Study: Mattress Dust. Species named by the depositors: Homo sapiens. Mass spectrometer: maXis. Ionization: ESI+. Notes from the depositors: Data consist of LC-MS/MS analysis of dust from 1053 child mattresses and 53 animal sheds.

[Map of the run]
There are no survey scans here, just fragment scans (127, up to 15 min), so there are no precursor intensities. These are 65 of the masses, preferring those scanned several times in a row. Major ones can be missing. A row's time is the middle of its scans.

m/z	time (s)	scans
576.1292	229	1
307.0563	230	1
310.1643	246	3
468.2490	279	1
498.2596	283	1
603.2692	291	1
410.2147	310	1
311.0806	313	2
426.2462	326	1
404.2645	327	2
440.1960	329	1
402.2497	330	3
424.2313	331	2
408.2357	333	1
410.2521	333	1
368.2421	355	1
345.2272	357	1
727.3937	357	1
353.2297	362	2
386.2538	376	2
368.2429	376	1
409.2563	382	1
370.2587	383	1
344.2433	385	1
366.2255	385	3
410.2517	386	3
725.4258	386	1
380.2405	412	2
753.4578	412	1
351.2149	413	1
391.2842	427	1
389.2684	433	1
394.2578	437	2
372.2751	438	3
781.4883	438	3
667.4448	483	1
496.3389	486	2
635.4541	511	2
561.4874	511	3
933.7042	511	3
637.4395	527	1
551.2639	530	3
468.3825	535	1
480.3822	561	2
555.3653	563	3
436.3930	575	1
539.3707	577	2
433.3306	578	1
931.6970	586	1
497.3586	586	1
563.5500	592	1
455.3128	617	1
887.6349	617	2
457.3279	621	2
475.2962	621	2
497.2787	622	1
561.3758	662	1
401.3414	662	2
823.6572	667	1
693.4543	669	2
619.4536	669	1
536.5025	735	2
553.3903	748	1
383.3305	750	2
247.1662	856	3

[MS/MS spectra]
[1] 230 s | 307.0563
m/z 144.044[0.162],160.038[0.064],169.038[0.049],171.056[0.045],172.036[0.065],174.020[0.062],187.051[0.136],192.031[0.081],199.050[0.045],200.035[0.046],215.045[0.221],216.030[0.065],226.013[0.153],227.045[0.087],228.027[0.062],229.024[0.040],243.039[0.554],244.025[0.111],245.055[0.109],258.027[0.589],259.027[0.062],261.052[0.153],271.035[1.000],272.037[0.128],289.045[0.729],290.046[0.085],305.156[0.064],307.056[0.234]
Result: Likely formula C13H10N2O7 ([M+H]+, ion C13H11N2O7+).
Peak formulas, by exact mass:
- 144.044 C9H6NO+
- 160.038 C9H6NO2+
- 171.056 C10H7N2O+
- 187.051 C10H7N2O2+
- 199.050 C11H7N2O2+
- 200.035 C11H6NO3+
- 215.045 C11H7N2O3+ (C2H4O4 lost)
- 216.030 C11H6NO4+ (C2H5NO3 lost)
- 227.045 C12H7N2O3+ (CH4O4 lost)
- 243.039 C12H7N2O4+ (CH2O2 + H2O lost)
- 245.055 C12H9N2O4+ (CH2O3 lost)
- 261.052 C12H9N2O5+ (CH2O2 lost)
- 271.035 C13H7N2O5+ (2 H2O lost)
- 289.045 C13H9N2O6+ (H2O lost)
- 307.056 C13H11N2O7+ (precursor)
Chance of each structure for C13H10N2O7 [M+H]+:
- Nc1[nH]c(=O)c(C(=O)O)c(-c2ccc(O)c(O)c2)c1C(=O)O, p=0.08
- Nc1[nH]c(=O)c(C(=O)O)c(-c2cccc(O)c2O)c1C(=O)O, p=0.07
- O=C1C=C(O)c2c(cnc3c2NC(C(=O)O)C(O)C3O)C1=O (in silico), p=0.04
- none of these, p=0.81

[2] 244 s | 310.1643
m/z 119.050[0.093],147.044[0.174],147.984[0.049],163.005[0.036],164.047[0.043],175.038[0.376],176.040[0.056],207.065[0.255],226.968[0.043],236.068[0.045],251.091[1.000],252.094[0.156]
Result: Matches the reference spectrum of Sinapine. Formula C16H24NO5, ion [M]+, structure COc1cc(C=CC(=O)OCC[N+](C)(C)C)cc(OC)c1O.
Peak formulas, by exact mass:
- 119.050 C8H7O+
- 147.044 C9H7O2+ coumaroyl acylium
- 207.065 C11H11O4+ (piece *C(=O)C=Cc1cc(OC)c(O)c(OC)c1)
- 251.091 C13H15O5+ (piece *CCOC(=O)C=Cc1cc(OC)c(O)c(OC)c1)

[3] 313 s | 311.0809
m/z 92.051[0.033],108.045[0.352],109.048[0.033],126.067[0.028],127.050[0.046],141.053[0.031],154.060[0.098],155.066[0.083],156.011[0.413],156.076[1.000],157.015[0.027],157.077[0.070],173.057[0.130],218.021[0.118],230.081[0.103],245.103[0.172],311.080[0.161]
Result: [M+H]+ of C12H14N4O4S, probably Sulfadimethoxine, COc1cc(NS(=O)(=O)c2ccc(N)cc2)nc(OC)n1. Class: Benzene and substituted derivatives.
Peak formulas, by exact mass:
- 108.045 C6H6NO+
- 127.050 C5H7N2O2+
- 154.060 C6H8N3O2+ (piece *Nc1cc(OC)nc(OC)n1)
- 156.011 C6H6NO2S+ (piece *S(=O)(=O)c1ccc(N)cc1)
- 156.076 C6H10N3O2+ (piece *Nc1cc(OC)nc(OC)n1)
- 245.103 C12H13N4O2+ (H2O2S lost)
- 311.080 C12H15N4O4S+ (precursor)
Chance of each structure for C12H14N4O4S [M+H]+:
- Sulfadimethoxine, COc1cc(NS(=O)(=O)c2ccc(N)cc2)nc(OC)n1, p=0.79
- sulphamoprine, COc1cc(OC)nc(NS(=O)(=O)c2ccc(N)cc2)n1, p=0.09
- Sulfadoxine, COc1ncnc(NS(=O)(=O)c2ccc(N)cc2)c1OC, p=0.05
- none of these, p=0.07

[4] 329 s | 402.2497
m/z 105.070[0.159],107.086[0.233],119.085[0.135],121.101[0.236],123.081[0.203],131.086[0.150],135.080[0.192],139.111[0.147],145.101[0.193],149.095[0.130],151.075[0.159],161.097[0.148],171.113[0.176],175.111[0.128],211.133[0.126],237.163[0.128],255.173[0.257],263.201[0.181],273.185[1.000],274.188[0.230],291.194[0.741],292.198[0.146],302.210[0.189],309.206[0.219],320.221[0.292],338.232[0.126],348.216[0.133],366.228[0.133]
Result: Likely formula C20H35NO7 ([M+H]+, ion C20H36NO7+). Class: Carboxylic acids and derivatives.
Peak formulas, by exact mass:
- 105.070 C8H9+
- 107.086 C8H11+
- 119.085 C9H11+
- 121.101 C9H13+
- 123.081 C8H11O+
- 131.086 C10H11+
- 135.080 C9H11O+
- 139.111 C9H15O+
- 145.101 C11H13+
- 149.095 C10H13O+
- 151.075 C9H11O2+
- 161.097 C11H13O+
- 175.111 C12H15O+
- 211.133 C12H19O3+
- 237.163 C18H21+
- 255.173 C18H23O+
- 263.201 C17H27O2+
- 273.185 C18H25O2+
- 291.194 C18H27O3+
- 302.210 C19H28NO2+
- 309.206 C18H29O4+ (C2H7NO3 lost)
- 320.221 C19H30NO3+
- 338.232 C19H32NO4+ (CH2O2 + H2O lost)
- 348.216 C20H30NO4+ (3 H2O lost)
- 366.228 C20H32NO5+ (2 H2O lost)
Chance of each structure for C20H35NO7 [M+H]+:
- CCC(O)C=CC1OC(C(O)CCCCCCCC(=O)NCC(=O)O)CC1O (in silico), p=0.08
- CCC(O)C=CC(O)C1CC(O)C(CCCCCCCC(=O)NCC(=O)O)O1 (in silico), p=0.03
- none of these, p=0.89

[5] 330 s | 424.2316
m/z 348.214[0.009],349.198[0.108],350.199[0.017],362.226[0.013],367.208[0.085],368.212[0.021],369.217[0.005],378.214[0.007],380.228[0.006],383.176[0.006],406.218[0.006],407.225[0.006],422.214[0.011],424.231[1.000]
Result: Elutes with scan 4, and together they fit one molecule, C20H35NO7, as [M+H]+ there and [M+Na]+ here. The ion is then C20H35NNaO7+.
Peak formulas, by exact mass:
- 349.198 C18H30NaO5+ (C2H5NO2 lost)
- 362.226 C19H33NNaO4+ (CH2O3 lost)
- 406.218 C20H33NNaO6+ (H2O lost)
- 424.231 C20H35NNaO7+ (precursor)

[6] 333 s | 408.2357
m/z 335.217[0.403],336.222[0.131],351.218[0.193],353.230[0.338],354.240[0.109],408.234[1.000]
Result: Likely formula C20H35NO6 ([M+Na]+, ion C20H35NNaO6+). Another ion of the same compound would help confirm this.
Peak formulas, by exact mass:
- 335.217 C18H32NaO4+ (C2H3NO2 lost)
- 351.218 C20H31O5+
- 408.234 C20H35NNaO6+ (precursor)

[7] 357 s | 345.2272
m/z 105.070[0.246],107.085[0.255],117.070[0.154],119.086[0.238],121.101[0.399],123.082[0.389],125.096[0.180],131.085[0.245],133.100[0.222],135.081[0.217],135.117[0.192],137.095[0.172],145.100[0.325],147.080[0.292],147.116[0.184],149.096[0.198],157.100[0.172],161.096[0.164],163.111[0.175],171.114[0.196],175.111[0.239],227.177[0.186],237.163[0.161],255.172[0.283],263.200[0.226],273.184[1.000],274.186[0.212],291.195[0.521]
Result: Likely formula C18H32O6 ([M+H]+, ion C18H33O6+). This scan alone may not settle the call.
Peak formulas, by exact mass:
- 105.070 C8H9+
- 107.085 C8H11+
- 117.070 C9H9+
- 119.086 C9H11+
- 121.101 C9H13+
- 123.082 C8H11O+
- 125.096 C8H13O+
- 131.085 C10H11+
- 133.100 C10H13+
- 135.081 C9H11O+
- 135.117 C10H15+
- 137.095 C9H13O+
- 145.100 C11H13+
- 147.080 C10H11O+
- 147.116 C11H15+
- 149.096 C10H13O+
- 157.100 C12H13+
- 161.096 C11H13O+
- 163.111 C11H15O+
- 171.114 C13H15+
- 175.111 C12H15O+
- 227.177 C17H23+
- 255.172 C18H23O+
- 263.200 C17H27O2+
- 273.184 C18H25O2+
- 291.195 C18H27O3+ (3 H2O lost)

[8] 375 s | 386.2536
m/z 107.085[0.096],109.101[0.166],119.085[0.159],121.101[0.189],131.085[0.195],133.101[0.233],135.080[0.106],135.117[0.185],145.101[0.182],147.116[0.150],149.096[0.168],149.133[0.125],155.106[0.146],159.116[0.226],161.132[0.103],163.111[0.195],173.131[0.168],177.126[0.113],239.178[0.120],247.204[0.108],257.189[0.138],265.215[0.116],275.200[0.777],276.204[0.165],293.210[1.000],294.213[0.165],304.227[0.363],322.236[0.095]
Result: Likely formula C20H35NO6 ([M+H]+, ion C20H36NO6+).
Peak formulas, by exact mass:
- 107.085 C8H11+
- 109.101 C8H13+
- 119.085 C9H11+
- 121.101 C9H13+
- 131.085 C10H11+
- 133.101 C10H13+
- 135.080 C9H11O+
- 135.117 C10H15+
- 145.101 C11H13+
- 147.116 C11H15+
- 149.096 C10H13O+
- 149.133 C11H17+
- 155.106 C9H15O2+
- 159.116 C12H15+
- 161.132 C12H17+
- 163.111 C11H15O+
- 173.131 C13H17+
- 177.126 C12H17O+
- 239.178 C18H23+
- 247.204 C17H27O+
- 257.189 C18H25O+
- 265.215 C17H29O2+
- 275.200 C18H27O2+
- 293.210 C18H29O3+ (C2H7NO3 lost)
- 304.227 C19H30NO2+
- 322.236 C19H32NO3+ (CH2O2 + H2O lost)

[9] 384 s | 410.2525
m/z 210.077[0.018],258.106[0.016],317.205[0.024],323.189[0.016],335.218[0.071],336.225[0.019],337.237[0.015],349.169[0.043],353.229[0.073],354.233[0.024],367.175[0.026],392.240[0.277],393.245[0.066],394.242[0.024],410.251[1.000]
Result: Likely formula C20H37NO6 ([M+Na]+, ion C20H37NNaO6+).
Peak formulas, by exact mass:
- 210.077 C10H12NO4+
- 317.205 C18H30NaO3+ (C2H7NO3 lost)
- 335.218 C18H32NaO4+ (C2H5NO2 lost)
- 392.240 C20H35NNaO5+ (H2O lost)
- 410.251 C20H37NNaO6+ (precursor)

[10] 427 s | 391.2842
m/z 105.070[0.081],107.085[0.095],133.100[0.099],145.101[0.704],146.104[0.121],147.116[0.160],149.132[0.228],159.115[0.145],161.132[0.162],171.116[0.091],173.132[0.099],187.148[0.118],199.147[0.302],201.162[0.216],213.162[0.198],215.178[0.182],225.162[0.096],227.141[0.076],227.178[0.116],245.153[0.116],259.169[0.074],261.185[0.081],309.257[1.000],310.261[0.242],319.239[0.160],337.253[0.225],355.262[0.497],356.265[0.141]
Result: C24H38O4, seen as [M+H]+. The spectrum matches 12-Ketolithocholic acid, CC(CCC(=O)O)C1CCC2C3CCC4CC(O)CCC4(C)C3CC(=O)C12C (MSI level 2). No standard was run, so an isomer is possible. (Lipids and lipid-like molecules / Steroids and steroid derivatives).
Peak formulas, by exact mass:
- 105.070 C8H9+
- 107.085 C8H11+
- 133.100 C10H13+
- 145.101 C11H13+
- 147.116 C11H15+
- 149.132 C11H17+
- 159.115 C12H15+
- 161.132 C12H17+
- 171.116 C13H15+
- 173.132 C13H17+
- 187.148 C14H19+
- 199.147 C15H19+
- 201.162 C15H21+
- 213.162 C16H21+
- 215.178 C16H23+
- 227.178 C17H23+
- 245.153 C16H21O2+
- 259.169 C17H23O2+
- 309.257 C23H33+
- 319.239 C24H31+
- 337.253 C24H33O+ (3 H2O lost)
- 355.262 C24H35O2+ (2 H2O lost)

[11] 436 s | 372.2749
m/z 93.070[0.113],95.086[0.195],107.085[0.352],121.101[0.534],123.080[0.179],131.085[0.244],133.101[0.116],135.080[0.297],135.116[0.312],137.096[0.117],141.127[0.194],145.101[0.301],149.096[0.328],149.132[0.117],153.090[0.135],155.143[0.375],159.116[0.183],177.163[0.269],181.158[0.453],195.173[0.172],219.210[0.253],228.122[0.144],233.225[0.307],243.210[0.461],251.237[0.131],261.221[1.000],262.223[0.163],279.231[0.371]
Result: Likely formula C20H37NO5 ([M+H]+, ion C20H38NO5+). Class: Carboxylic acids and derivatives.
Peak formulas, by exact mass:
- 93.070 C7H9+
- 95.086 C7H11+
- 107.085 C8H11+
- 121.101 C9H13+
- 123.080 C8H11O+
- 131.085 C10H11+
- 133.101 C10H13+
- 135.080 C9H11O+
- 135.116 C10H15+
- 137.096 C9H13O+
- 141.127 C9H17O+
- 145.101 C11H13+
- 149.096 C10H13O+
- 149.132 C11H17+
- 153.090 C9H13O2+
- 155.143 C10H19O+
- 159.116 C12H15+
- 177.163 C13H21+
- 181.158 C12H21O+
- 195.173 C13H23O+
- 219.210 C16H27+
- 228.122 C11H18NO4+
- 233.225 C17H29+
- 243.210 C18H27+
- 251.237 C17H31O+
- 261.221 C18H29O+
- 279.231 C18H31O2+ (C2H7NO3 lost)
Chance of each structure for C20H37NO5 [M+H]+:
- CCCCCCCCC(O)C1CCC(CCCCC(=O)NCC(=O)O)O1 (in silico), p=0.13
- none of these, p=0.87

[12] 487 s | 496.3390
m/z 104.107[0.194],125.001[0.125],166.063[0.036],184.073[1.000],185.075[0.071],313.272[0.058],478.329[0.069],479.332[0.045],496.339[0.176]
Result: LPC 16:0, C24H50NO7P, [M+H]+; lysophosphatidylcholine by its class-specific fragments.
Peak formulas, by exact mass:
- 104.107 C5H14NO+
- 125.001 C2H6O4P+
- 184.073 C5H15NO4P+
- 313.272 C19H37O3+
- 478.329 C24H49NO6P+ (H2O lost)
- 496.339 C24H51NO7P+ (precursor)

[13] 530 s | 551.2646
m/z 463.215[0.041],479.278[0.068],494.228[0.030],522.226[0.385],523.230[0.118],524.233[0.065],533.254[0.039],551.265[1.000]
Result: Likely formula C33H34N4O4 ([M+H]+, ion C33H35N4O4+). Class: Tetrapyrroles and derivatives.
Peak formulas, by exact mass:
- 463.215 C29H27N4O2+ (C4H8O2 lost)
- 479.278 C31H35N4O+ (C2O3 lost)
- 494.228 C32H32NO4+ (CH3N3 lost)
- 533.254 C33H33N4O3+ (H2O lost)
- 551.265 C33H35N4O4+ (precursor)
Chance of each structure for C33H34N4O4 [M+H]+:
- CCCC1=C(C)c2cc3nc(cc4[nH]c(cc5[nH]c6c(c1n2)C(=O)OC(=O)c6c5C)C(CC)C4C)C(C(C)=O)=C3C, p=0.20
- CCC1=C(C)C2=NC1=CC1=NC3=C(C(=O)OC(=O)C3=C1C)C1=NC(=CC3=NC(=C2)C(CC)=C3C)C(C)C1CCCO (in silico), p=0.05
- none of these, p=0.75

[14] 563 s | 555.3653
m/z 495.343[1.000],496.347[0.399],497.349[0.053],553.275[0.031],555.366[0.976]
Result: Likely formula C32H52O6 ([M+Na]+, ion C32H52NaO6+).
Peak formulas, by exact mass:
- 495.343 C30H48NaO4+ (C2H4O2 lost)
- 555.366 C32H52NaO6+ (precursor)

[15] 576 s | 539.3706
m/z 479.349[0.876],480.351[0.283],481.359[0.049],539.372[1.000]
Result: Likely formula C32H52O5 ([M+Na]+, ion C32H52NaO5+).
Peak formulas, by exact mass:
- 479.349 C30H48NaO3+ (C2H4O2 lost)
- 481.359 C30H50NaO3+ (C2H2O2 lost)
- 539.372 C32H52NaO5+ (precursor)

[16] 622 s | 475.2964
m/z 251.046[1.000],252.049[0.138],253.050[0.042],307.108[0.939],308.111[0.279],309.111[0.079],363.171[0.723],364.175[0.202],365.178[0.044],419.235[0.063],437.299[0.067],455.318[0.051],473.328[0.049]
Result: Likely formula C28H43O4P ([M+H]+, ion C28H44O4P+). Class: Organic phosphoric acids and derivatives.
Peak formulas, by exact mass:
- 307.108 C16H20O4P+
- 363.171 C20H28O4P+
- 419.235 C24H36O4P+ (C4H8 lost)

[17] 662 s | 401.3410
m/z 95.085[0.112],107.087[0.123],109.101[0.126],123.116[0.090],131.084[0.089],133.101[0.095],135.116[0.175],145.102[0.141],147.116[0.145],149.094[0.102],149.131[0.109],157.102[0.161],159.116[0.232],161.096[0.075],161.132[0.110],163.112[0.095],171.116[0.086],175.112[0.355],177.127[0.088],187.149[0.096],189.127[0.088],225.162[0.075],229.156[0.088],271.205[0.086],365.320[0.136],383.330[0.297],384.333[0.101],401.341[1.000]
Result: Likely formula C27H44O2 ([M+H]+, ion C27H45O2+). Class: Steroids and steroid derivatives.
Peak formulas, by exact mass:
- 95.085 C7H11+
- 107.087 C8H11+
- 109.101 C8H13+
- 123.116 C9H15+
- 131.084 C10H11+
- 133.101 C10H13+
- 135.116 C10H15+
- 145.102 C11H13+
- 147.116 C11H15+
- 149.094 C10H13O+
- 149.131 C11H17+
- 157.102 C12H13+
- 159.116 C12H15+
- 161.096 C11H13O+
- 161.132 C12H17+
- 163.112 C11H15O+
- 171.116 C13H15+
- 175.112 C12H15O+
- 177.127 C12H17O+
- 187.149 C14H19+
- 189.127 C13H17O+
- 229.156 C16H21O+
- 271.205 C19H27O+
- 365.320 C27H41+ (2 H2O lost)
- 383.330 C27H43O+ (H2O lost)
- 401.341 C27H45O2+ (precursor)

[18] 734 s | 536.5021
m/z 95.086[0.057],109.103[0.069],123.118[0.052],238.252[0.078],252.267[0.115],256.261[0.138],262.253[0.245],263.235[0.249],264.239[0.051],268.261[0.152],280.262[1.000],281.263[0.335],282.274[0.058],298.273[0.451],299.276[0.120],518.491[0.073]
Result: Likely formula C34H65NO3 ([M+H]+, ion C34H66NO3+).
Peak formulas, by exact mass:
- 95.086 C7H11+
- 123.118 C9H15+
- 238.252 C16H32N+
- 252.267 C17H34N+
- 256.261 C16H34NO+
- 262.253 C18H32N+
- 263.235 C18H31O+
- 268.261 C17H34NO+
- 280.262 C18H34NO+
- 298.273 C18H36NO2+
- 518.491 C34H64NO2+ (H2O lost)

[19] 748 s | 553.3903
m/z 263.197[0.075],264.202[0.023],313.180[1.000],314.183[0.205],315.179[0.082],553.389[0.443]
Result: Likely formula C30H58O5S ([M+Na]+, ion C30H58NaO5S+).
Chance of each structure for C30H58O5S [M+Na]+:
- Didodecyl 3,3'-sulphinylbispropionate, CCCCCCCCCCCCOC(=O)CC[S+]([O-])CCC(=O)OCCCCCCCCCCCC, p=0.37
- none of these, p=0.63

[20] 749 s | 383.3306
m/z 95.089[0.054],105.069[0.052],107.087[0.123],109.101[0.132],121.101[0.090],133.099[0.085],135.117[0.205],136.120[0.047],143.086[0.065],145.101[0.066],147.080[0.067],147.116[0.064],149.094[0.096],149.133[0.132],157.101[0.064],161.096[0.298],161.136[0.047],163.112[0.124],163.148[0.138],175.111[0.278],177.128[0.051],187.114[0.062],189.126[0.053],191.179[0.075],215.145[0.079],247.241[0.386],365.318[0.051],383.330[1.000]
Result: Level 2: C27H42O | [M+H]+ | CC(C)CCCC(C)C1CCC2C3=CC=C4CC(=O)CCC4(C)C3CCC21C Regioisomers cannot be ruled out by MS2.
Peak formulas, by exact mass:
- 105.069 C8H9+
- 107.087 C8H11+
- 109.101 C8H13+
- 121.101 C9H13+
- 133.099 C10H13+
- 135.117 C10H15+
- 143.086 C11H11+
- 145.101 C11H13+
- 147.080 C10H11O+
- 147.116 C11H15+
- 149.094 C10H13O+
- 149.133 C11H17+
- 157.101 C12H13+
- 161.096 C11H13O+
- 163.112 C11H15O+
- 163.148 C12H19+
- 175.111 C12H15O+
- 177.128 C12H17O+
- 189.126 C13H17O+
- 191.179 C14H23+
- 215.145 C15H19O+
- 247.241 C18H31+
- 365.318 C27H41+ (H2O lost)
- 383.330 C27H43O+ (precursor)

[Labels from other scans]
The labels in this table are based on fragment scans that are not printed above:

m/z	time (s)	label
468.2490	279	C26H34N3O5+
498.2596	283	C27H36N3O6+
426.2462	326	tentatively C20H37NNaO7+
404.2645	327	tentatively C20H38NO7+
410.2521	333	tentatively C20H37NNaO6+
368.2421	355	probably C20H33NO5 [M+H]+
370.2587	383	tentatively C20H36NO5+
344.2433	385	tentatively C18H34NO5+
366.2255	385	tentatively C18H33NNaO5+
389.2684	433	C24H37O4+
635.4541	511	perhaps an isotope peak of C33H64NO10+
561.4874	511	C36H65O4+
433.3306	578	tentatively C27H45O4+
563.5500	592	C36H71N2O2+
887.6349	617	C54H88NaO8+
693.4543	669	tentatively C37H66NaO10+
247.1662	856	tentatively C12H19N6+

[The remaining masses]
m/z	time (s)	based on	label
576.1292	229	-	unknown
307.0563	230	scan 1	probably C13H10N2O7 [M+H]+
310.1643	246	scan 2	putatively Sinapine, C16H24NO5 [M]+
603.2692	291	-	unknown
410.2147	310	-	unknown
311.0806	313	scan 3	likely Sulfadimethoxine, C12H14N4O4S [M+H]+, often an added standard
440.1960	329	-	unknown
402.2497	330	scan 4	probably C20H35NO7 [M+H]+
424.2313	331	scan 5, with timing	probably [M+Na]+ of the molecule that gives 402.2497 (C20H35NO7)
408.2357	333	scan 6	probably C20H35NO6 [M+Na]+
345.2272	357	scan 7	probably C18H32O6 [M+H]+
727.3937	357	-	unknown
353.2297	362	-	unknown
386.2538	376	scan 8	probably C20H35NO6 [M+H]+
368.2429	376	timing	probably [M+H-H2O]+ of the molecule that gives 386.2538 (C20H35NO6)
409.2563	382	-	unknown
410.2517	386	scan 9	probably C20H37NO6 [M+Na]+
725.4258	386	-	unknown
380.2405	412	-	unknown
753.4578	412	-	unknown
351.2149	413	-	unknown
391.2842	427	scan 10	putatively 12-Ketolithocholic acid, C24H38O4 [M+H]+
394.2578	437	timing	probably [M+Na]+ of the molecule that gives 372.2751 (C20H37NO5)
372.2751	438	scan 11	probably C20H37NO5 [M+H]+
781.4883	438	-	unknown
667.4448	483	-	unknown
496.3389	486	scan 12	LPC 16:0, C24H50NO7P [M+H]+
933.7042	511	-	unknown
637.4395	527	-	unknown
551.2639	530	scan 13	probably C33H34N4O4 [M+H]+
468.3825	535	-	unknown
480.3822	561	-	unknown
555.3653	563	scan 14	probably C32H52O6 [M+Na]+
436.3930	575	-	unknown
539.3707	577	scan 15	probably C32H52O5 [M+Na]+
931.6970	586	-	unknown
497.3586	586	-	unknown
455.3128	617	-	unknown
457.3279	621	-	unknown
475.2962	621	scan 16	probably C28H43O4P [M+H]+
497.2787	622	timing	probably [M+Na]+ of the molecule that gives 475.2962 (C28H43O4P)
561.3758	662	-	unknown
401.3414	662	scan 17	probably C27H44O2 [M+H]+
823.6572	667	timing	probably [2M+Na]+ of the molecule that gives 401.3414 (C27H44O2)
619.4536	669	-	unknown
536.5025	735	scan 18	probably C34H65NO3 [M+H]+
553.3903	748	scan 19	probably C30H58O5S [M+Na]+
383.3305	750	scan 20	putatively CC(C)CCCC(C)C1CCC2C3=CC=C4CC(=O)CCC4(C)C3CCC21C, C27H42O [M+H]+

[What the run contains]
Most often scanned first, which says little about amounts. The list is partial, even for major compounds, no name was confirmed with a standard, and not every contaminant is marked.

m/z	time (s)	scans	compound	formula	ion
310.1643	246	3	putatively Sinapine	C16H24NO5	[M]+
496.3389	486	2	LPC 16:0	C24H50NO7P	[M+H]+
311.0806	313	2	likely Sulfadimethoxine, often an added standard	C12H14N4O4S	[M+H]+
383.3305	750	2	putatively CC(C)CCCC(C)C1CCC2C3=CC=C4CC(=O)CCC4(C)C3CCC21C	C27H42O	[M+H]+
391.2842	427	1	putatively 12-Ketolithocholic acid	C24H38O4	[M+H]+